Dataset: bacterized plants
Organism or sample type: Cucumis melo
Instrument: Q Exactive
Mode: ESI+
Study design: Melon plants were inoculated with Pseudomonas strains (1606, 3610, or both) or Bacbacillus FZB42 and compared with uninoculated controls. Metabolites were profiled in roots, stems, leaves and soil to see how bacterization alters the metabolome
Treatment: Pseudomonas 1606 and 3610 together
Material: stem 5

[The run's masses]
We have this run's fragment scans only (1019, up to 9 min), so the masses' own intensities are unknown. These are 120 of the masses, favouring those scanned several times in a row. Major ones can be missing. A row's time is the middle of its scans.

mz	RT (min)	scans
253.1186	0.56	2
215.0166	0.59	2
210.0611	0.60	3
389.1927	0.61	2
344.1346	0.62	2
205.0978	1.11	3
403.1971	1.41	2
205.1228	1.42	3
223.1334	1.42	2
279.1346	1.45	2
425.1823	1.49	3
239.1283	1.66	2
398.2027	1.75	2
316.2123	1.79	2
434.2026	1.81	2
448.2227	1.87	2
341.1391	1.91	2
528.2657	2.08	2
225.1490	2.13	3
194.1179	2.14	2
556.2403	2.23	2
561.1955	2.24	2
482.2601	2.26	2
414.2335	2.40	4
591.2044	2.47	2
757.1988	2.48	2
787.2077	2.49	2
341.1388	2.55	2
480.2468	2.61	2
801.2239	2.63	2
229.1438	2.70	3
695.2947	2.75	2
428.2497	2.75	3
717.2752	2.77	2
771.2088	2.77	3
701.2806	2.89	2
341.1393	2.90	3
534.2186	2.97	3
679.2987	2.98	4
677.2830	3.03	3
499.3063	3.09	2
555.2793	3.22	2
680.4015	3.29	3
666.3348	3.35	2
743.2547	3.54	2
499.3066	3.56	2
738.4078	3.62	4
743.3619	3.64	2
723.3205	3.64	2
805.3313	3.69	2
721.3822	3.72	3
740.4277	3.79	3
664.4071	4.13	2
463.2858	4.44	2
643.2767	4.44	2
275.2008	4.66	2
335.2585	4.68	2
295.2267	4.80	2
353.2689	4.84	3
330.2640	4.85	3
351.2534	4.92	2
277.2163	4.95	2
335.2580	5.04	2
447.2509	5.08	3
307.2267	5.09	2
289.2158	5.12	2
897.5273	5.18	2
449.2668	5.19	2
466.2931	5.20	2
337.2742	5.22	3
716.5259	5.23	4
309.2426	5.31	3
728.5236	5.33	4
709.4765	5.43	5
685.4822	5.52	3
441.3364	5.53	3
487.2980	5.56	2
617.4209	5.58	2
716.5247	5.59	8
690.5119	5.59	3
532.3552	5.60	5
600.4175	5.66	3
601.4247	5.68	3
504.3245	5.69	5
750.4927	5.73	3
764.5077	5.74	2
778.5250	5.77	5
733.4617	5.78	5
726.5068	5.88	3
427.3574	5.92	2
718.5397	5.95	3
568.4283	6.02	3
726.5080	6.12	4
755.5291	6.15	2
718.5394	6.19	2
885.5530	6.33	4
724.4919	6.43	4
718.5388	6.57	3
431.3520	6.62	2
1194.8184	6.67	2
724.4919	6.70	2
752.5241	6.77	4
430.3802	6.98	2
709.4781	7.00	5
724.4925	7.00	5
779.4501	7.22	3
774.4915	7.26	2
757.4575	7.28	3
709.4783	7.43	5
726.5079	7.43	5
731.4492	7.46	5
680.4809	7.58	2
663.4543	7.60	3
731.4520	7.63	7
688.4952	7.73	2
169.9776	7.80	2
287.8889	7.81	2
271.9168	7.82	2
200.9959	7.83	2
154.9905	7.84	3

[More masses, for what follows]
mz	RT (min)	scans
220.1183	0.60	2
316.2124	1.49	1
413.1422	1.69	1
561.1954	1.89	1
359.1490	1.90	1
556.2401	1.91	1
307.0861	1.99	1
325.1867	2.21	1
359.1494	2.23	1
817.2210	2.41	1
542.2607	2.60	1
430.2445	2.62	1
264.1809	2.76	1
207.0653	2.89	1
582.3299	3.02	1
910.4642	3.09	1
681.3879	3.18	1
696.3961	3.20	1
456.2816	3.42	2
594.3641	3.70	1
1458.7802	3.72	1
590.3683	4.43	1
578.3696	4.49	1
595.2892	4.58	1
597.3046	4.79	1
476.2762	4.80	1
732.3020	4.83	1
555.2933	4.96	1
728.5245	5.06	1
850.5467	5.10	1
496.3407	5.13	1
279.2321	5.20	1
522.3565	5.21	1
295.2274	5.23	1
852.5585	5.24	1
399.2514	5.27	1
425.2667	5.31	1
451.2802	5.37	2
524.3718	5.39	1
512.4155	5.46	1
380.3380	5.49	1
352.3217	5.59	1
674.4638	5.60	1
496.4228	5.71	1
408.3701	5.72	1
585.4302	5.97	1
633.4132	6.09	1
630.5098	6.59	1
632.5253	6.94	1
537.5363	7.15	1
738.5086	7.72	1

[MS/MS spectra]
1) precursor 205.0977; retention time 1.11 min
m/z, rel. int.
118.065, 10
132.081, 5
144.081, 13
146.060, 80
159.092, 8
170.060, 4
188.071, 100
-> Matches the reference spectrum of Tryptophan. Formula C11H12N2O2, ion [M+H]+, structure NC(Cc1c[nH]c2ccccc12)C(=O)O. Could also be O=C(O)CNCc1c[nH]c2ccccc12. Class: Indoles and derivatives.
Peak assignments: 188.071 = C11H10NO2+ (NH3 lost); 170.060 = C11H8NO+ (H2O + NH3 lost); 159.092 = C10H11N2+ (CH2O2 lost); 146.060 = C9H8NO+ (C2H5NO lost); 144.081 = C10H10N+ (CH3NO2 lost); 132.081 = C9H10N+ (C2H3NO2 lost); 118.065 = C8H8N+ (C3H5NO2 lost)

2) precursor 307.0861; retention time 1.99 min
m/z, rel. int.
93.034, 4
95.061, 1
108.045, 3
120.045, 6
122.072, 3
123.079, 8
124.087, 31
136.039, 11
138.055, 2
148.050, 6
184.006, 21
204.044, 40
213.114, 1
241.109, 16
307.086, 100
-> Likely Cc1cc(C)nc(NS(=O)(=O)c2ccc(NC=O)cc2)n1 (C13H14N4O3S, [M+H]+). (p = 0.73). Likely class: Benzene and substituted derivatives.
Peak assignments: 307.086 = precursor; 241.109 = C13H13N4O+ (H2O2S lost); 204.044 = C6H10N3O3S+; 184.006 = C7H6NO3S+; 148.050 = C7H6N3O+; 138.055 = C7H8NO2+; 136.039 = C7H6NO2+; 124.087 = C6H10N3+; 123.079 = C6H9N3+•; 122.072 = C6H8N3+; 120.045 = C7H6NO+; 108.045 = C6H6NO+; 93.034 = C6H5O+
Structure candidates for C13H14N4O3S [M+H]+, most likely first: 0.73 Cc1cc(C)nc(NS(=O)(=O)c2ccc(NC=O)cc2)n1; 0.27 none of these

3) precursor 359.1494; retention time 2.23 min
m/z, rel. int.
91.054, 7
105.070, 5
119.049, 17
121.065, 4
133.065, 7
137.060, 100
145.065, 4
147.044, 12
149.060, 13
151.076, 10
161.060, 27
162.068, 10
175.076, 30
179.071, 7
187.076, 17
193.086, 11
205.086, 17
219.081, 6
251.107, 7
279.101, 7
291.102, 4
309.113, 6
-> [M+H-H2O]+ of C20H24O7; best candidate, uncertain: COc1cc(C(O)C(CO)Oc2ccc(C=CCO)cc2OC)ccc1O. (p = 0.59).
Peak assignments: 309.113 = C19H17O4+; 291.102 = C19H15O3+; 279.101 = C18H15O3+; 251.107 = C17H15O2+; 205.086 = C12H13O3+; 193.086 = C11H13O3+; 187.076 = C12H11O2+; 179.071 = C10H11O3+; 175.076 = C11H11O2+; 162.068 = C10H10O2+•; 161.060 = C10H9O2+; 151.076 = C9H11O2+; 149.060 = C9H9O2+; 147.044 = C9H7O2+; 145.065 = C10H9O+; 137.060 = C8H9O2+; 133.065 = C9H9O+; 121.065 = C8H9O+; 119.049 = C8H7O+; 105.070 = C8H9+; 91.054 = C7H7+
Structure candidates for C20H24O7 [M+H-H2O]+, most likely first: 0.59 COc1cc(C(O)C(CO)Oc2ccc(C=CCO)cc2OC)ccc1O; 0.41 none of these

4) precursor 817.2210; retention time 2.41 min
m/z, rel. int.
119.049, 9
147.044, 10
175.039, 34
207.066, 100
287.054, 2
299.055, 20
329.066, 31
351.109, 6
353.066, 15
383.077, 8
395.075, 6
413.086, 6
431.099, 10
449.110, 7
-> [M+H]+ of C38H40O20; a weak lead is 7-O-(6-sinapoylglucosyl)isoorientin, COc1cc(C=CC(=O)OCC2OC(Oc3cc4oc(-c5ccc(O)c(O)c5)cc(=O)c4c(O)c3C3OC(CO)C(O)C(O)C3O)C(O)C(O)C2O)cc(OC)c1O or something close to it. (p = 0.53). Likely class: Flavonoids.
Peak assignments: 449.110 = C21H21O11+; 431.099 = C21H19O10+; 413.086 = C21H17O9+; 395.075 = C21H15O8+; 383.077 = C20H15O8+; 353.066 = C19H13O7+; 351.109 = C17H19O8+; 329.066 = C17H13O7+; 299.055 = C16H11O6+; 207.066 = C11H11O4+; 175.039 = C10H7O3+; 147.044 = C9H7O2+; 119.049 = C8H7O+
Structure candidates for C38H40O20 [M+H]+, most likely first: 0.27 7-O-(6-sinapoylglucosyl)isoorientin, COc1cc(C=CC(=O)OCC2OC(Oc3cc4oc(-c5ccc(O)c(O)c5)cc(=O)c4c(O)c3C3OC(CO)C(O)C(O)C3O)C(O)C(O)C2O)cc(OC)c1O; 0.73 none of these

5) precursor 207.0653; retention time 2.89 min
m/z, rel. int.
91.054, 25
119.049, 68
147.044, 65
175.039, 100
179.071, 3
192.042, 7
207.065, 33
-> C11H12O5, seen as [M+H-H2O]+. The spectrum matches Sinapic acid, COc1cc(C=CC(=O)O)cc(OC)c1O (MSI level 2). Belongs to Phenylpropanoids and polyketides / Cinnamic acids and derivatives.
Peak assignments: 207.065 = precursor; 179.071 = C10H11O3+ (CO lost); 175.039 = C10H7O3+ (CH4O lost); 147.044 = C9H7O2+ coumaroyl acylium; 119.049 = C8H7O+ (C3H4O3 lost); 91.054 = C7H7+ benzyl/tropylium

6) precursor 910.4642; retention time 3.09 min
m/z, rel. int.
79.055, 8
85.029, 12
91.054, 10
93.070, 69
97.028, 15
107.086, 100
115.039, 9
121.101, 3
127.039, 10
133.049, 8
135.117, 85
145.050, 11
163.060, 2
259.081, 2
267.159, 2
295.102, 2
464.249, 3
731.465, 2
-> CC1(C)C2CC=C(COC3OC(COC4OCC(O)(CO)C4O)C(O)C(O)C3O)C1C2 or a close isomer (C21H34O10, [2M+NH4]+). (p = 0.91). Likely class: Prenol lipids. This ion alone may not settle the call.
Peak assignments: 145.050 = C6H9O4+; 135.117 = C10H15+; 133.049 = C5H9O4+; 127.039 = C6H7O3+; 115.039 = C5H7O3+; 107.086 = C8H11+; 97.028 = C5H5O2+; 93.070 = C7H9+; 91.054 = C7H7+; 85.029 = C4H5O2+; 79.055 = C6H7+

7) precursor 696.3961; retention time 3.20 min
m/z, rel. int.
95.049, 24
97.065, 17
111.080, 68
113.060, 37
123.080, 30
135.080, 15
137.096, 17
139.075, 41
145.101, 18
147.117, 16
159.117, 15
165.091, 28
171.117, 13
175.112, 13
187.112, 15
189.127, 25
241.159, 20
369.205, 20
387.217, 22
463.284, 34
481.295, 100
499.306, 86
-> C36H54O12, [M+NH4]+: arvenin III or an isomer (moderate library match). CC(C)(O)C=CC(=O)C(C)(O)C1C(O)CC2(C)C3CC=C4C(CC(OC5OC(CO)C(O)C(O)C5O)C(=O)C4(C)C)C3(C)C(=O)CC12C. Class: Lipids and lipid-like molecules > Steroids and steroid derivatives.
Peak assignments: 499.306 = C30H43O6+; 387.217 = C23H31O5+; 369.205 = C23H29O4+; 241.159 = C17H21O+; 189.127 = C13H17O+; 187.112 = C13H15O+; 175.112 = C12H15O+; 171.117 = C13H15+; 159.117 = C12H15+; 147.117 = C11H15+; 145.101 = C11H13+; 139.075 = C8H11O2+; 137.096 = C9H13O+; 135.080 = C9H11O+; 123.080 = C8H11O+; 113.060 = C6H9O2+; 111.080 = C7H11O+; 97.065 = C6H9O+; 95.049 = C6H7O+

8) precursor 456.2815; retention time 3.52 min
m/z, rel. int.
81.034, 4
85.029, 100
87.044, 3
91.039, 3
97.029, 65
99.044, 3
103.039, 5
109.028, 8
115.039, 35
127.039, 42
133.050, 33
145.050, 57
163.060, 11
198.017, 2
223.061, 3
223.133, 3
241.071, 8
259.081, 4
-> [M+NH4]+ of C20H38O10; a weak lead is CCCCCCCCOC1OC(COC2OC(C)C(O)C(O)C2O)C(O)C(O)C1O or something close to it. (p = 0.52). Likely class: Fatty Acyls.
Peak assignments: 241.071 = C11H13O6+; 163.060 = C6H11O5+; 145.050 = C6H9O4+; 133.050 = C5H9O4+; 127.039 = C6H7O3+; 115.039 = C5H7O3+; 109.028 = C6H5O2+; 103.039 = C4H7O3+; 97.029 = C5H5O2+; 85.029 = C4H5O2+

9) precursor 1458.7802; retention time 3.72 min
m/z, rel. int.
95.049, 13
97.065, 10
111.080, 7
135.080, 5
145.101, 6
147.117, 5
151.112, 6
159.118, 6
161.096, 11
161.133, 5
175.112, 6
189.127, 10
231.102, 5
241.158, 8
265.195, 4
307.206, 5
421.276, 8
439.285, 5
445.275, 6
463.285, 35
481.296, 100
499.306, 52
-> [2M+NH4]+ of C38H56O13; a weak lead is Cucurbitacin B 2-O-beta-D-glucoside, CC(=O)OC(C)(C)C=CC(=O)C(C)(O)C1C(O)CC2(C)C3CC=C4C(CC(OC5OC(CO)C(O)C(O)C5O)C(=O)C4(C)C)C3(C)C(=O)CC12C or something close to it. This ion alone may not settle the call. (p = 0.69).
Peak assignments: 499.306 = C30H43O6+; 481.296 = C30H41O5+; 463.285 = C30H39O4+; 445.275 = C30H37O3+; 439.285 = C28H39O4+; 421.276 = C28H37O3+; 307.206 = C22H27O+; 265.195 = C20H25+; 241.158 = C17H21O+; 231.102 = C14H15O3+; 189.127 = C13H17O+; 175.112 = C12H15O+; 161.133 = C12H17+; 161.096 = C11H13O+; 159.118 = C12H15+; 151.112 = C10H15O+; 147.117 = C11H15+; 145.101 = C11H13+; 135.080 = C9H11O+; 111.080 = C7H11O+; 97.065 = C6H9O+; 95.049 = C6H7O+

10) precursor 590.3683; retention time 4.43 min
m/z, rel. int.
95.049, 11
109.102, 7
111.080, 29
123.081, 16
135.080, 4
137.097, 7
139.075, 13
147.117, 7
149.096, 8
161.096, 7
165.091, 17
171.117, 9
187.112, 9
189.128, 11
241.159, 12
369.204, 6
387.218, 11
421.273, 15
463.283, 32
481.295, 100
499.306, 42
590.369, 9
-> [M+NH4]+ of C33H48O8; best candidate, uncertain: CCC(=O)OC(C)(C)C=CC(=O)C(C)(O)C1C(O)CC2(C)C3CC=C4C(CC(O)C(=O)C4(C)C)C3(C)C(=O)CC12C. (p = 0.61).
Peak assignments: 590.369 = precursor; 499.306 = C30H43O6+ (C3H9NO2 lost); 481.295 = C30H41O5+; 463.283 = C30H39O4+; 387.218 = C23H31O5+; 241.159 = C17H21O+; 189.128 = C13H17O+; 187.112 = C13H15O+; 171.117 = C13H15+; 165.091 = C10H13O2+; 161.096 = C11H13O+; 149.096 = C10H13O+; 147.117 = C11H15+; 139.075 = C8H11O2+; 137.097 = C9H13O+; 135.080 = C9H11O+; 123.081 = C8H11O+; 111.080 = C7H11O+; 109.102 = C8H13+; 95.049 = C6H7O+
Structure candidates for C33H48O8 [M+NH4]+, most likely first: 0.61 CCC(=O)OC(C)(C)C=CC(=O)C(C)(O)C1C(O)CC2(C)C3CC=C4C(CC(O)C(=O)C4(C)C)C3(C)C(=O)CC12C; 0.39 none of these

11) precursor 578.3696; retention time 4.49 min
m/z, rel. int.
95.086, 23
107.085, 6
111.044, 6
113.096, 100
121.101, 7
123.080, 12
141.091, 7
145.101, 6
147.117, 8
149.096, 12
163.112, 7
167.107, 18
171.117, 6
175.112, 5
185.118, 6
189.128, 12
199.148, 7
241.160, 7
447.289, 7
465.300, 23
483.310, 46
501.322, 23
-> C32H48O8, [M+NH4]+: Dihydrocucurbitacin b or an isomer (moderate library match). CC(=O)OC(C)(C)CCC(=O)C(C)(O)C1C(O)CC2(C)C3CC=C4C(CC(O)C(=O)C4(C)C)C3(C)C(=O)CC12C. Belongs to Lipids and lipid-like molecules > Steroids and steroid derivatives.
Peak assignments: 501.322 = C30H45O6+ (C2H7NO2 lost); 483.310 = C30H43O5+; 465.300 = C30H41O4+; 447.289 = C30H39O3+; 199.148 = C15H19+; 189.128 = C13H17O+; 175.112 = C12H15O+; 171.117 = C13H15+; 167.107 = C10H15O2+; 163.112 = C11H15O+; 149.096 = C10H13O+; 147.117 = C11H15+; 145.101 = C11H13+; 141.091 = C8H13O2+; 123.080 = C8H11O+; 121.101 = C9H13+; 113.096 = C7H13O+; 111.044 = C6H7O2+; 107.085 = C8H11+; 95.086 = C7H11+

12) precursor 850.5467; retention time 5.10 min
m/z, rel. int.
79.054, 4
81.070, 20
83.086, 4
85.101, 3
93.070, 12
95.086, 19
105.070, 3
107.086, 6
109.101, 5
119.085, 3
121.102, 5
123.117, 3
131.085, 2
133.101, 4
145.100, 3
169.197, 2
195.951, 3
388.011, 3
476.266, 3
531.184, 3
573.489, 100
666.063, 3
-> [M+NH4]+ of PI 34:3, C43H77O13P (rule-based lipid annotation).
Peak assignments: 573.489 = C37H65O4+; 121.102 = C9H13+; 109.101 = C8H13+; 107.086 = C8H11+; 95.086 = C7H11+; 93.070 = C7H9+; 81.070 = C6H9+; 79.054 = C6H7+

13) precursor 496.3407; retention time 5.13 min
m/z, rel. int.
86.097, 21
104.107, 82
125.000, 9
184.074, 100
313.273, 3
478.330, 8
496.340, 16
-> lysophosphatidylcholine; LPC 16:0; C24H50NO7P; [M+H]+. Branching and the place of the chain on the backbone are not determined.
Peak assignments: 496.340 = precursor; 478.330 = C24H49NO6P+ (H2O lost); 184.074 = C5H15NO4P+; 125.000 = C2H6O4P+; 104.107 = C5H14NO+; 86.097 = C5H12N+

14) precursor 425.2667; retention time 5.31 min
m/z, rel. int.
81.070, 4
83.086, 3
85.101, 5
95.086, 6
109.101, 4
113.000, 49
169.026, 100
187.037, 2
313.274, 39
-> [M+H]+ of C20H41O7P; a weak lead is CCCCCCCCCCCCCCCC(=O)OCC(O)COP(=O)(O)OC or something close to it. (p = 0.62). Likely class: Glycerophospholipids.
Peak assignments: 313.274 = C19H37O3+; 169.026 = C4H10O5P+; 113.000 = CH6O4P+; 95.086 = C7H11+; 85.101 = C6H13+; 81.070 = C6H9+

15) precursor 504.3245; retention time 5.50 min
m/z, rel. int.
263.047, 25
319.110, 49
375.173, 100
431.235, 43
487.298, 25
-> [M+NH4]+ of C29H43O4P; best candidate, uncertain: CC(C)(C)c1cc2c(c(C(C)(C)C)c1)OP(=O)(O)Oc1c(cc(C(C)(C)C)cc1C(C)(C)C)C2. (p = 0.63).
Peak assignments: 487.298 = C29H44O4P+ (NH3 lost); 431.235 = C25H36O4P+ (C4H11N lost); 375.173 = C21H28O4P+; 319.110 = C17H20O4P+; 263.047 = C13H12O4P+
Structure candidates for C29H43O4P [M+NH4]+, most likely first: 0.63 CC(C)(C)c1cc2c(c(C(C)(C)C)c1)OP(=O)(O)Oc1c(cc(C(C)(C)C)cc1C(C)(C)C)C2; 0.37 none of these

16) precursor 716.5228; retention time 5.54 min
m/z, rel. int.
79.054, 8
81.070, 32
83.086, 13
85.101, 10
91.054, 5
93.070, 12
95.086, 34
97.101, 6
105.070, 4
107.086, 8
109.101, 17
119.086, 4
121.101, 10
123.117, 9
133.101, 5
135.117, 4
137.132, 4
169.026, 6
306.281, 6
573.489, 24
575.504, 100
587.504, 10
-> Lipid: PE 34:2 (C39H74NO8P, [M+H]+). Sum composition; the individual chains are not resolved.
Peak assignments: 587.504 = C38H67O4+; 575.504 = C37H67O4+; 573.489 = C37H65O4+; 306.281 = C20H36NO+; 169.026 = C4H10O5P+; 137.132 = C10H17+; 133.101 = C10H13+; 123.117 = C9H15+; 121.101 = C9H13+; 109.101 = C8H13+; 107.086 = C8H11+; 105.070 = C8H9+; 97.101 = C7H13+; 95.086 = C7H11+; 93.070 = C7H9+; 91.054 = C7H7+; 85.101 = C6H13+; 83.086 = C6H11+; 81.070 = C6H9+; 79.054 = C6H7+

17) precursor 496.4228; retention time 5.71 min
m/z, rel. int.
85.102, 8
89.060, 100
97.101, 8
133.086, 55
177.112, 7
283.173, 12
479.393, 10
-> [M+NH4]+ of C26H54O7; a weak lead is 3,6,9,12,15,18-Hexaoxadotriacontan-1-ol, CCCCCCCCCCCCCCOCCOCCOCCOCCOCCOCCO or something close to it. (p = 0.59). Likely class: Organooxygen compounds.
Peak assignments: 479.393 = C26H55O7+ (NH3 lost); 97.101 = C7H13+; 85.102 = C6H13+

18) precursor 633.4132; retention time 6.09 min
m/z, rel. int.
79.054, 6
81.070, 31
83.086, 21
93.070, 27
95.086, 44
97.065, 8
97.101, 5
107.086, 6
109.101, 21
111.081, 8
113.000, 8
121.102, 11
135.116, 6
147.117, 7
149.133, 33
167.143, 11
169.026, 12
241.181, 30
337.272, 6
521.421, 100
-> A weak lead: PA 30:2;O, C33H61O9P, [M+H]+. (p = 0.66).
Peak assignments: 521.421 = C32H57O5+; 241.181 = C14H25O3+; 169.026 = C4H10O5P+; 167.143 = C11H19O+; 149.133 = C11H17+; 147.117 = C11H15+; 135.116 = C10H15+; 121.102 = C9H13+; 113.000 = CH6O4P+; 111.081 = C7H11O+; 109.101 = C8H13+; 107.086 = C8H11+; 97.101 = C7H13+; 97.065 = C6H9O+; 95.086 = C7H11+; 93.070 = C7H9+; 83.086 = C6H11+; 81.070 = C6H9+; 79.054 = C6H7+

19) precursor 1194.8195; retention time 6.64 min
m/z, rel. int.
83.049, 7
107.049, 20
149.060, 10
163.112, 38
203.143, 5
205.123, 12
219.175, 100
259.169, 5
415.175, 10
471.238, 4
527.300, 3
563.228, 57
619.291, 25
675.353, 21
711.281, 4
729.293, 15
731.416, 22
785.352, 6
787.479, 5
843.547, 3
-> Likely Antioxidant 1010, CC(C)(C)c1cc(CCC(=O)OCC(COC(=O)CCc2cc(C(C)(C)C)c(O)c(C(C)(C)C)c2)(COC(=O)CCc2cc(C(C)(C)C)c(O)c(C(C)(C)C)c2)COC(=O)CCc2cc(C(C)(C)C)c(O)c(C(C)(C)C)c2)cc(C(C)(C)C)c1O (C73H108O12, [M+NH4]+). (p = 0.85).
Peak assignments: 787.479 = C48H67O9+; 785.352 = C45H53O12+; 731.416 = C44H59O9+; 729.293 = C41H45O12+; 675.353 = C40H51O9+; 415.175 = C23H27O7+; 259.169 = C17H23O2+; 219.175 = C15H23O+; 205.123 = C13H17O2+; 203.143 = C14H19O+; 163.112 = C11H15O+; 149.060 = C9H9O2+; 107.049 = C7H7O+ hydroxybenzyl; 83.049 = C5H7O+
Structure candidates for C73H108O12 [M+NH4]+, most likely first: 0.85 Antioxidant 1010, CC(C)(C)c1cc(CCC(=O)OCC(COC(=O)CCc2cc(C(C)(C)C)c(O)c(C(C)(C)C)c2)(COC(=O)CCc2cc(C(C)(C)C)c(O)c(C(C)(C)C)c2)COC(=O)CCc2cc(C(C)(C)C)c(O)c(C(C)(C)C)c2)cc(C(C)(C)C)c1O; 0.15 none of these

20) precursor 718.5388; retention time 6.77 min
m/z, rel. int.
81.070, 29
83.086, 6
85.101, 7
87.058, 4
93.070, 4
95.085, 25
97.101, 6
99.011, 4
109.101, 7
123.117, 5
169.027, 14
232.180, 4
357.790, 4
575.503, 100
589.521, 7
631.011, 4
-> [M+NH4]+ of C39H73O8P; a weak lead is 1-palmitoyl-2-linoleoyl-glycero-3-phosphoethanol, CCCCCC=CCC=CCCCCCCCC(=O)OC(COC(=O)CCCCCCCCCCCCCCC)COP(=O)(O)OCC or something close to it. (p = 0.64). Likely class: Glycerophospholipids.
Peak assignments: 589.521 = C38H69O4+; 575.503 = C37H67O4+; 169.027 = C4H10O5P+; 123.117 = C9H15+; 109.101 = C8H13+; 97.101 = C7H13+; 95.085 = C7H11+; 85.101 = C6H13+; 83.086 = C6H11+; 81.070 = C6H9+

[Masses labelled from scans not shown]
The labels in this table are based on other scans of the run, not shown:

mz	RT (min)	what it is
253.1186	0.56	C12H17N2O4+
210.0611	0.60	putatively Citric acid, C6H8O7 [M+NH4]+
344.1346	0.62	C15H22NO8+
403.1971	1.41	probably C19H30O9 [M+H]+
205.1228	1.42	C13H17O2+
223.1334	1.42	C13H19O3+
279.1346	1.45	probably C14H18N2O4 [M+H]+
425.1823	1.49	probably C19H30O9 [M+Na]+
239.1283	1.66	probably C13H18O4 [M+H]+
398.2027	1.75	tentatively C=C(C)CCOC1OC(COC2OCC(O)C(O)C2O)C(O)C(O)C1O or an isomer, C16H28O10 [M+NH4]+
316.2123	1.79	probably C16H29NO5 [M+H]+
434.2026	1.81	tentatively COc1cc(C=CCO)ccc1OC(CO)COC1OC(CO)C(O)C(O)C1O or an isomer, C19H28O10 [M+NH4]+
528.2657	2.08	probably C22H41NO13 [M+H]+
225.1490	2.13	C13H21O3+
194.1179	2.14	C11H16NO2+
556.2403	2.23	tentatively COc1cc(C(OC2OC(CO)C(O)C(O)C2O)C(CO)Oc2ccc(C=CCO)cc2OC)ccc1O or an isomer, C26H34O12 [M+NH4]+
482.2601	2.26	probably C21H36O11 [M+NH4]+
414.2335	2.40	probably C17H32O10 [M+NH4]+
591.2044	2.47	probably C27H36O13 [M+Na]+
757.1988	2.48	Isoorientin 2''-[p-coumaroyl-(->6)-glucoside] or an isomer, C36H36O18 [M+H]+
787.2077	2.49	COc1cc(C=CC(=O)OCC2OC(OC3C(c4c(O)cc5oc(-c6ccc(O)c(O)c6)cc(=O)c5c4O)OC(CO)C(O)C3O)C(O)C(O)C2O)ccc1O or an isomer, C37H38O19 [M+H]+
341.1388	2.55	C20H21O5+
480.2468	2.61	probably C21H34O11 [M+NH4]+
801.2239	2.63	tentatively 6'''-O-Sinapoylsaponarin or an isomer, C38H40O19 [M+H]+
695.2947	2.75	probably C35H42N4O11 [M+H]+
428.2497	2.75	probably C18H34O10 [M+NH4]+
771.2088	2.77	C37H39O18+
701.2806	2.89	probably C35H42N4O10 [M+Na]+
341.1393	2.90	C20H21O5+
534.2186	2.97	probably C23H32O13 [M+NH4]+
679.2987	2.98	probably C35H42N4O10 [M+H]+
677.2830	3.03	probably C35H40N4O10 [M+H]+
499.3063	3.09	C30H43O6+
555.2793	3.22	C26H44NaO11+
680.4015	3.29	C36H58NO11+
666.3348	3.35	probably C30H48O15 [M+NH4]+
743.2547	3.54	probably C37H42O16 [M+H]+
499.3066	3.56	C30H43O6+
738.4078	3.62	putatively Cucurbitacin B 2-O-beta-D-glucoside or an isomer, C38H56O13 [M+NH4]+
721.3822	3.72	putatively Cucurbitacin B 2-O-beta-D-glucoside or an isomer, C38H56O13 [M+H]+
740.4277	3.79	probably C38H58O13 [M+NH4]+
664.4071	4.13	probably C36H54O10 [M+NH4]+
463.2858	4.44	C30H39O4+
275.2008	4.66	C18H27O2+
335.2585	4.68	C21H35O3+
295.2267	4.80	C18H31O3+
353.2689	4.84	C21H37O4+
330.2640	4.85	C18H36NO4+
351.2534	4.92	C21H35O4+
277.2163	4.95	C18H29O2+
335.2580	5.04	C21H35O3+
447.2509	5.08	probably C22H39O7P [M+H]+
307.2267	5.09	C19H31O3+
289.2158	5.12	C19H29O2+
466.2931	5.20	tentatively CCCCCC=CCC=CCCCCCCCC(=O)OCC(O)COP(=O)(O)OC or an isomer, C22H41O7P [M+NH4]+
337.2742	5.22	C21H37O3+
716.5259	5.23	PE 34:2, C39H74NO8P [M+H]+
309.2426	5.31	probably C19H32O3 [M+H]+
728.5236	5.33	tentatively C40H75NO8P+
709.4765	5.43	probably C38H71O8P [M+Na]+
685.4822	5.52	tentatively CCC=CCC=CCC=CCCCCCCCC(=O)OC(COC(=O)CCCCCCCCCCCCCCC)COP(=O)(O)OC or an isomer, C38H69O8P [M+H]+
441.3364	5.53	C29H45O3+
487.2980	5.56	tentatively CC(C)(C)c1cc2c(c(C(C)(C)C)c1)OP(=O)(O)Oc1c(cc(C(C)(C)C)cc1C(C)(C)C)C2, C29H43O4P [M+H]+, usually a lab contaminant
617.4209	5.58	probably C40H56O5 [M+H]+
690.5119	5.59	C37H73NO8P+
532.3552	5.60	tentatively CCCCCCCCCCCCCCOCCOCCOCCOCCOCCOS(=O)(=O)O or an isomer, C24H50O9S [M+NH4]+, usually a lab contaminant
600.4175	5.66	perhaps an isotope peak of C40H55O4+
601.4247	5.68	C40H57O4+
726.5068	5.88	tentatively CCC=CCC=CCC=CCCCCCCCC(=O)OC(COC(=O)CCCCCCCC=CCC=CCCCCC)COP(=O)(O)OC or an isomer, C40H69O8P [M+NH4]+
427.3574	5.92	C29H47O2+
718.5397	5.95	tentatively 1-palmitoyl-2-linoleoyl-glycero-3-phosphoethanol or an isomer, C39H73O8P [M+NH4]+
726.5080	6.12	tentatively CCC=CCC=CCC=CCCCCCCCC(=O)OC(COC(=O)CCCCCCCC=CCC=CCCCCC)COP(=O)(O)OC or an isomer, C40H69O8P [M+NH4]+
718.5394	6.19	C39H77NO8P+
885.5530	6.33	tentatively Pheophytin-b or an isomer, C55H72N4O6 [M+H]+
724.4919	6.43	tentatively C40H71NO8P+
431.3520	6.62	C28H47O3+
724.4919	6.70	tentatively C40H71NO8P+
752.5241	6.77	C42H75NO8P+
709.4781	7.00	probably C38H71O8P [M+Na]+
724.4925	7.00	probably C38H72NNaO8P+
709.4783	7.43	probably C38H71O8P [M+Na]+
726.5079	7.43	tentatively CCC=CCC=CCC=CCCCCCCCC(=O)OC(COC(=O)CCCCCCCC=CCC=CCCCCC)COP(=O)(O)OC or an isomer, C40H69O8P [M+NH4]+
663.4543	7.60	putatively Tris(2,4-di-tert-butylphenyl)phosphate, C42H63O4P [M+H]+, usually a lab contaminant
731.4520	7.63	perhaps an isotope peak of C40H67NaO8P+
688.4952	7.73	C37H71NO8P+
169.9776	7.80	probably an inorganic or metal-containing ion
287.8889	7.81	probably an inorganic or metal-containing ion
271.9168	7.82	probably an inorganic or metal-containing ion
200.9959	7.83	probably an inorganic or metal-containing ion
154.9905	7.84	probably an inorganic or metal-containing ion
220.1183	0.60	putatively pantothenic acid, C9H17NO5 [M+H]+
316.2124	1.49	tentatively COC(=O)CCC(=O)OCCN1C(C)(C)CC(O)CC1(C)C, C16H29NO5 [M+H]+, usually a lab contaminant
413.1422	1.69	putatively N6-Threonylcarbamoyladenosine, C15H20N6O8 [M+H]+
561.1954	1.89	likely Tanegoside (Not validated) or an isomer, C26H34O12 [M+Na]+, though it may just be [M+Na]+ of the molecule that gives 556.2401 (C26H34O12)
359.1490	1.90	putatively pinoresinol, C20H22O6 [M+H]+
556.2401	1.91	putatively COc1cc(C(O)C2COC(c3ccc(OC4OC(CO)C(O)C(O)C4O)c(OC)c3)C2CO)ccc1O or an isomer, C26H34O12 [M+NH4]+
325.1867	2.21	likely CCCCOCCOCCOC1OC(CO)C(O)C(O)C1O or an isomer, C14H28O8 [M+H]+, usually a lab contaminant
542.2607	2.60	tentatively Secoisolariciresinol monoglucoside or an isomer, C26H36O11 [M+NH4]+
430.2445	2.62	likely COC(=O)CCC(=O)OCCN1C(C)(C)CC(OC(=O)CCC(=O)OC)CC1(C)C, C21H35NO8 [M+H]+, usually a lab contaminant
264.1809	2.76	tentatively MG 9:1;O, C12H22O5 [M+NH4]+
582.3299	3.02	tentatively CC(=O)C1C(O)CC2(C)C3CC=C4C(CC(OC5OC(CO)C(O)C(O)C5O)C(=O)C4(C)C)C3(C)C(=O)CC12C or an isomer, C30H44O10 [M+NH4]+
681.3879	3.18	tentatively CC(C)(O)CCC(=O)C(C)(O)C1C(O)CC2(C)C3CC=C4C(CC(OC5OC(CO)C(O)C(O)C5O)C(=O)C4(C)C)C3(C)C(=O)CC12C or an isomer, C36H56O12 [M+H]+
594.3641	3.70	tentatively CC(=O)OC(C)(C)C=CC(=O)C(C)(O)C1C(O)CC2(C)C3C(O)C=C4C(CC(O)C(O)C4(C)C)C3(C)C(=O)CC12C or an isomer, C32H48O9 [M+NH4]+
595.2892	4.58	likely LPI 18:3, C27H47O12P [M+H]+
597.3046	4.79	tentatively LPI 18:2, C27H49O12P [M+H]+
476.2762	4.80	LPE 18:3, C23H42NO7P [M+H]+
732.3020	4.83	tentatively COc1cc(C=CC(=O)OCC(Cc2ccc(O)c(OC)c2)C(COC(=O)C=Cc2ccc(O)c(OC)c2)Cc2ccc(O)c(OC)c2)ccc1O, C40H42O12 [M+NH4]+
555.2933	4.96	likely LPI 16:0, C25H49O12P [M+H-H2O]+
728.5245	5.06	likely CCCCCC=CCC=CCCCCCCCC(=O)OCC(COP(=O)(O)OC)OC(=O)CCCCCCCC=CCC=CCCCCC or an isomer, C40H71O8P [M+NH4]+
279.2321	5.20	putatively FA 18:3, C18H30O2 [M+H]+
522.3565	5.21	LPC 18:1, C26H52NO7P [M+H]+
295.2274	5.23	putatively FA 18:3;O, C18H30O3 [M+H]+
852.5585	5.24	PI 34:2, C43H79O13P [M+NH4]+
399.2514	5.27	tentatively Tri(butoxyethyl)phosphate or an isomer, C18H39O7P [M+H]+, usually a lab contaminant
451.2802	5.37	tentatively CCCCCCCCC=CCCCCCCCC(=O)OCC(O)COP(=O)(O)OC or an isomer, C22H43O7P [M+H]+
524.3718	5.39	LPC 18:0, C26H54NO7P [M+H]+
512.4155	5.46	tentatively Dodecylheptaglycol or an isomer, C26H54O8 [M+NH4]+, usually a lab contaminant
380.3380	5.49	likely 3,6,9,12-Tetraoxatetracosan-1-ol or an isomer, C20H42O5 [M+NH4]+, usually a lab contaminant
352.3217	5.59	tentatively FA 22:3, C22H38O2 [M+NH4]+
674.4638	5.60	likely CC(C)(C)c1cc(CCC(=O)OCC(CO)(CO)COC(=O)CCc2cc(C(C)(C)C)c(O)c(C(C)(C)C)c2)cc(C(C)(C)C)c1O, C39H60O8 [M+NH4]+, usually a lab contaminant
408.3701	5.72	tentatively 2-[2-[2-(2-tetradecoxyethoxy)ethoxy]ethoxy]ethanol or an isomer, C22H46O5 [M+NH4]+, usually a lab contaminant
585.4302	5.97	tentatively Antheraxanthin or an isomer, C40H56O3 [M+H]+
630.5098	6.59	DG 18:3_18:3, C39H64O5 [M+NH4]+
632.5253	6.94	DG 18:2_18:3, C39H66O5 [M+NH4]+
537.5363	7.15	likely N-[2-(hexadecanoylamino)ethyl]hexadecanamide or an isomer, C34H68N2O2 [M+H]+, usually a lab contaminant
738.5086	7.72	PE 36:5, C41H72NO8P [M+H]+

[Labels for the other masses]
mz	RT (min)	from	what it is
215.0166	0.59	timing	probably [M+Na]+ of the molecule that gives 210.0611 (putatively Citric acid)
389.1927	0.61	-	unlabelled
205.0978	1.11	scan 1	putatively Tryptophan or an isomer, C11H12N2O2 [M+H]+
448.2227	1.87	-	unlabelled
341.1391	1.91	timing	probably [M+H-H2O]+ of the molecule that gives 359.1490 (putatively pinoresinol)
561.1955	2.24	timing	probably [M+Na]+ of the molecule that gives 556.2403 (C26H34O12)
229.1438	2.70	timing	probably [M+H-H2O]+ of the molecule that gives 264.1809 (tentatively MG 9:1;O)
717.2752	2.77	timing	probably [M+Na]+ of the molecule that gives 695.2947 (C35H42N4O11)
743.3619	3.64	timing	probably [M+Na]+ of the molecule that gives 721.3822 (putatively Cucurbitacin B 2-O-beta-D-glucoside or an isomer)
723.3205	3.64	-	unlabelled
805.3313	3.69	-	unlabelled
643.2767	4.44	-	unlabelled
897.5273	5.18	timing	probably [2M+H]+ of the molecule that gives 466.2931 (tentatively CCCCCC=CCC=CCCCCCCCC(=O)OCC(O)COP(=O)(O)OC or an isomer)
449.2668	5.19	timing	probably [M+H]+ of the molecule that gives 466.2931 (tentatively CCCCCC=CCC=CCCCCCCCC(=O)OCC(O)COP(=O)(O)OC or an isomer)
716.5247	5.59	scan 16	PE 34:2, C39H74NO8P [M+H]+
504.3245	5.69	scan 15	tentatively CC(C)(C)c1cc2c(c(C(C)(C)C)c1)OP(=O)(O)Oc1c(cc(C(C)(C)C)cc1C(C)(C)C)C2, C29H43O4P [M+NH4]+, usually a lab contaminant
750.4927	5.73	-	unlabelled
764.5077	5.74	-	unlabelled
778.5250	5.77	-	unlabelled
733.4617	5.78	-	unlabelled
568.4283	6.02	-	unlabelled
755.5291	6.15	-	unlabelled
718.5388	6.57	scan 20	tentatively 1-palmitoyl-2-linoleoyl-glycero-3-phosphoethanol or an isomer, C39H73O8P [M+NH4]+
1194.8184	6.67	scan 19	likely Antioxidant 1010, C73H108O12 [M+NH4]+, usually a lab contaminant
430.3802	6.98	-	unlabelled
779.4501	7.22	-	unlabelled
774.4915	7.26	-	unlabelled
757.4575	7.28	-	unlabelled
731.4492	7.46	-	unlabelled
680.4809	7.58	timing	probably [M+NH4]+ of the molecule that gives 663.4543 (putatively Tris(2,4-di-tert-butylphenyl)phosphate), usually a lab contaminant
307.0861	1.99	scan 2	likely Cc1cc(C)nc(NS(=O)(=O)c2ccc(NC=O)cc2)n1, C13H14N4O3S [M+H]+
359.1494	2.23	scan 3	tentatively COc1cc(C(O)C(CO)Oc2ccc(C=CCO)cc2OC)ccc1O, C20H24O7 [M+H-H2O]+
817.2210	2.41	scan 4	tentatively 7-O-(6-sinapoylglucosyl)isoorientin or an isomer, C38H40O20 [M+H]+
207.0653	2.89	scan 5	putatively Sinapic acid, C11H12O5 [M+H-H2O]+
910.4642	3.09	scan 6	likely CC1(C)C2CC=C(COC3OC(COC4OCC(O)(CO)C4O)C(O)C(O)C3O)C1C2 or an isomer, C21H34O10 [2M+NH4]+
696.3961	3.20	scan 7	tentatively arvenin III or an isomer, C36H54O12 [M+NH4]+
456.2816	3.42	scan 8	tentatively CCCCCCCCOC1OC(COC2OC(C)C(O)C(O)C2O)C(O)C(O)C1O or an isomer, C20H38O10 [M+NH4]+
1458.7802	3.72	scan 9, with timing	probably [2M+NH4]+ of the molecule that gives 721.3822 (putatively Cucurbitacin B 2-O-beta-D-glucoside or an isomer)
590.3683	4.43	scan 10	tentatively CCC(=O)OC(C)(C)C=CC(=O)C(C)(O)C1C(O)CC2(C)C3CC=C4C(CC(O)C(=O)C4(C)C)C3(C)C(=O)CC12C, C33H48O8 [M+NH4]+
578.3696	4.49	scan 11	tentatively Dihydrocucurbitacin b or an isomer, C32H48O8 [M+NH4]+
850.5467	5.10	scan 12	PI 34:3, C43H77O13P [M+NH4]+
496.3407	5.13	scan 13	LPC 16:0, C24H50NO7P [M+H]+
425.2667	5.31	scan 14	tentatively CCCCCCCCCCCCCCCC(=O)OCC(O)COP(=O)(O)OC or an isomer, C20H41O7P [M+H]+
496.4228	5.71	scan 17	tentatively 3,6,9,12,15,18-Hexaoxadotriacontan-1-ol or an isomer, C26H54O7 [M+NH4]+, usually a lab contaminant
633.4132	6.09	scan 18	tentatively PA 30:2;O, C33H61O9P [M+H]+

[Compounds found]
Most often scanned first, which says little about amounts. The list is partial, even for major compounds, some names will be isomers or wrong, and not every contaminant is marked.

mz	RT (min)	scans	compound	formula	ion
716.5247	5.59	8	PE 34:2	C39H74NO8P	[M+H]+
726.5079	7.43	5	tentatively CCC=CCC=CCC=CCCCCCCCC(=O)OC(COC(=O)CCCCCCCC=CCC=CCCCCC)COP(=O)(O)OC or an isomer	C40H69O8P	[M+NH4]+
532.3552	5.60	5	tentatively CCCCCCCCCCCCCCOCCOCCOCCOCCOCCOS(=O)(=O)O or an isomer, usually a lab contaminant	C24H50O9S	[M+NH4]+
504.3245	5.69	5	tentatively CC(C)(C)c1cc2c(c(C(C)(C)C)c1)OP(=O)(O)Oc1c(cc(C(C)(C)C)cc1C(C)(C)C)C2, usually a lab contaminant	C29H43O4P	[M+NH4]+
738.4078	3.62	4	putatively Cucurbitacin B 2-O-beta-D-glucoside or an isomer	C38H56O13	[M+NH4]+
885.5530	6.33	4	tentatively Pheophytin-b or an isomer	C55H72N4O6	[M+H]+
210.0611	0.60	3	putatively Citric acid	C6H8O7	[M+NH4]+
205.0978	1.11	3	putatively Tryptophan or an isomer	C11H12N2O2	[M+H]+
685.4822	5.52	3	tentatively CCC=CCC=CCC=CCCCCCCCC(=O)OC(COC(=O)CCCCCCCCCCCCCCC)COP(=O)(O)OC or an isomer	C38H69O8P	[M+H]+
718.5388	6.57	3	tentatively 1-palmitoyl-2-linoleoyl-glycero-3-phosphoethanol or an isomer	C39H73O8P	[M+NH4]+
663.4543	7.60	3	putatively Tris(2,4-di-tert-butylphenyl)phosphate, usually a lab contaminant	C42H63O4P	[M+H]+
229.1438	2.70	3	tentatively MG 9:1;O	C12H22O5	probably [M+H-H2O]+
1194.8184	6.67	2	likely Antioxidant 1010, usually a lab contaminant	C73H108O12	[M+NH4]+
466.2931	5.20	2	tentatively CCCCCC=CCC=CCCCCCCCC(=O)OCC(O)COP(=O)(O)OC or an isomer	C22H41O7P	[M+NH4]+
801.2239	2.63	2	tentatively 6'''-O-Sinapoylsaponarin or an isomer	C38H40O19	[M+H]+
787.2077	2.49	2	COc1cc(C=CC(=O)OCC2OC(OC3C(c4c(O)cc5oc(-c6ccc(O)c(O)c6)cc(=O)c5c4O)OC(CO)C(O)C3O)C(O)C(O)C2O)ccc1O or an isomer	C37H38O19	[M+H]+
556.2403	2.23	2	tentatively COc1cc(C(OC2OC(CO)C(O)C(O)C2O)C(CO)Oc2ccc(C=CCO)cc2OC)ccc1O or an isomer	C26H34O12	[M+NH4]+
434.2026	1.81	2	tentatively COc1cc(C=CCO)ccc1OC(CO)COC1OC(CO)C(O)C(O)C1O or an isomer	C19H28O10	[M+NH4]+
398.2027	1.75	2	tentatively C=C(C)CCOC1OC(COC2OCC(O)C(O)C2O)C(O)C(O)C1O or an isomer	C16H28O10	[M+NH4]+
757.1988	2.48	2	Isoorientin 2''-[p-coumaroyl-(->6)-glucoside] or an isomer	C36H36O18	[M+H]+
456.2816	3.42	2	tentatively CCCCCCCCOC1OC(COC2OC(C)C(O)C(O)C2O)C(O)C(O)C1O or an isomer	C20H38O10	[M+NH4]+
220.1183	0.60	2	putatively pantothenic acid	C9H17NO5	[M+H]+
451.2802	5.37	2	tentatively CCCCCCCCC=CCCCCCCCC(=O)OCC(O)COP(=O)(O)OC or an isomer	C22H43O7P	[M+H]+
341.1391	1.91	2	putatively pinoresinol	C20H22O6	probably [M+H-H2O]+
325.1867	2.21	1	likely CCCCOCCOCCOC1OC(CO)C(O)C(O)C1O or an isomer, usually a lab contaminant	C14H28O8	[M+H]+
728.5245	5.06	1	likely CCCCCC=CCC=CCCCCCCCC(=O)OCC(COP(=O)(O)OC)OC(=O)CCCCCCCC=CCC=CCCCCC or an isomer	C40H71O8P	[M+NH4]+
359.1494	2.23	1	tentatively COc1cc(C(O)C(CO)Oc2ccc(C=CCO)cc2OC)ccc1O	C20H24O7	[M+H-H2O]+
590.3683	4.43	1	tentatively CCC(=O)OC(C)(C)C=CC(=O)C(C)(O)C1C(O)CC2(C)C3CC=C4C(CC(O)C(=O)C4(C)C)C3(C)C(=O)CC12C	C33H48O8	[M+NH4]+
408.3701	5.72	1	tentatively 2-[2-[2-(2-tetradecoxyethoxy)ethoxy]ethoxy]ethanol or an isomer, usually a lab contaminant	C22H46O5	[M+NH4]+
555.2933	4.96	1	likely LPI 16:0	C25H49O12P	[M+H-H2O]+
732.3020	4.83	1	tentatively COc1cc(C=CC(=O)OCC(Cc2ccc(O)c(OC)c2)C(COC(=O)C=Cc2ccc(O)c(OC)c2)Cc2ccc(O)c(OC)c2)ccc1O	C40H42O12	[M+NH4]+
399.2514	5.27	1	tentatively Tri(butoxyethyl)phosphate or an isomer, usually a lab contaminant	C18H39O7P	[M+H]+
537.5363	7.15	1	likely N-[2-(hexadecanoylamino)ethyl]hexadecanamide or an isomer, usually a lab contaminant	C34H68N2O2	[M+H]+
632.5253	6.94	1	DG 18:2_18:3	C39H66O5	[M+NH4]+
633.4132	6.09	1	tentatively PA 30:2;O	C33H61O9P	[M+H]+
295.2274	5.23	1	putatively FA 18:3;O	C18H30O3	[M+H]+
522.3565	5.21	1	LPC 18:1	C26H52NO7P	[M+H]+
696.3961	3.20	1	tentatively arvenin III or an isomer	C36H54O12	[M+NH4]+
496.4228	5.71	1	tentatively 3,6,9,12,15,18-Hexaoxadotriacontan-1-ol or an isomer, usually a lab contaminant	C26H54O7	[M+NH4]+
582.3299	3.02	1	tentatively CC(=O)C1C(O)CC2(C)C3CC=C4C(CC(OC5OC(CO)C(O)C(O)C5O)C(=O)C4(C)C)C3(C)C(=O)CC12C or an isomer	C30H44O10	[M+NH4]+
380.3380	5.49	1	likely 3,6,9,12-Tetraoxatetracosan-1-ol or an isomer, usually a lab contaminant	C20H42O5	[M+NH4]+
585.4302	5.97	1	tentatively Antheraxanthin or an isomer	C40H56O3	[M+H]+
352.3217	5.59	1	tentatively FA 22:3	C22H38O2	[M+NH4]+
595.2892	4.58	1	likely LPI 18:3	C27H47O12P	[M+H]+
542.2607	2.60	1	tentatively Secoisolariciresinol monoglucoside or an isomer	C26H36O11	[M+NH4]+
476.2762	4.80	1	LPE 18:3	C23H42NO7P	[M+H]+
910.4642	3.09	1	likely CC1(C)C2CC=C(COC3OC(COC4OCC(O)(CO)C4O)C(O)C(O)C3O)C1C2 or an isomer	C21H34O10	[2M+NH4]+
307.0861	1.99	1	likely Cc1cc(C)nc(NS(=O)(=O)c2ccc(NC=O)cc2)n1	C13H14N4O3S	[M+H]+
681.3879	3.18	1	tentatively CC(C)(O)CCC(=O)C(C)(O)C1C(O)CC2(C)C3CC=C4C(CC(OC5OC(CO)C(O)C(O)C5O)C(=O)C4(C)C)C3(C)C(=O)CC12C or an isomer	C36H56O12	[M+H]+
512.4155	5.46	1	tentatively Dodecylheptaglycol or an isomer, usually a lab contaminant	C26H54O8	[M+NH4]+
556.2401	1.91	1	putatively COc1cc(C(O)C2COC(c3ccc(OC4OC(CO)C(O)C(O)C4O)c(OC)c3)C2CO)ccc1O or an isomer	C26H34O12	[M+NH4]+
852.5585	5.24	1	PI 34:2	C43H79O13P	[M+NH4]+
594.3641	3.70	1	tentatively CC(=O)OC(C)(C)C=CC(=O)C(C)(O)C1C(O)CC2(C)C3C(O)C=C4C(CC(O)C(O)C4(C)C)C3(C)C(=O)CC12C or an isomer	C32H48O9	[M+NH4]+
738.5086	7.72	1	PE 36:5	C41H72NO8P	[M+H]+
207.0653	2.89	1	putatively Sinapic acid	C11H12O5	[M+H-H2O]+
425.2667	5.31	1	tentatively CCCCCCCCCCCCCCCC(=O)OCC(O)COP(=O)(O)OC or an isomer	C20H41O7P	[M+H]+
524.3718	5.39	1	LPC 18:0	C26H54NO7P	[M+H]+
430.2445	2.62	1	likely COC(=O)CCC(=O)OCCN1C(C)(C)CC(OC(=O)CCC(=O)OC)CC1(C)C, usually a lab contaminant	C21H35NO8	[M+H]+
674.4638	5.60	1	likely CC(C)(C)c1cc(CCC(=O)OCC(CO)(CO)COC(=O)CCc2cc(C(C)(C)C)c(O)c(C(C)(C)C)c2)cc(C(C)(C)C)c1O, usually a lab contaminant	C39H60O8	[M+NH4]+
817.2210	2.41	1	tentatively 7-O-(6-sinapoylglucosyl)isoorientin or an isomer	C38H40O20	[M+H]+
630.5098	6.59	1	DG 18:3_18:3	C39H64O5	[M+NH4]+
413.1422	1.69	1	putatively N6-Threonylcarbamoyladenosine	C15H20N6O8	[M+H]+
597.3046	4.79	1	tentatively LPI 18:2	C27H49O12P	[M+H]+
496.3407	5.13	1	LPC 16:0	C24H50NO7P	[M+H]+
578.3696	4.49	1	tentatively Dihydrocucurbitacin b or an isomer	C32H48O8	[M+NH4]+
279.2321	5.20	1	putatively FA 18:3	C18H30O2	[M+H]+
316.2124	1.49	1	tentatively COC(=O)CCC(=O)OCCN1C(C)(C)CC(O)CC1(C)C, usually a lab contaminant	C16H29NO5	[M+H]+
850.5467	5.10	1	PI 34:3	C43H77O13P	[M+NH4]+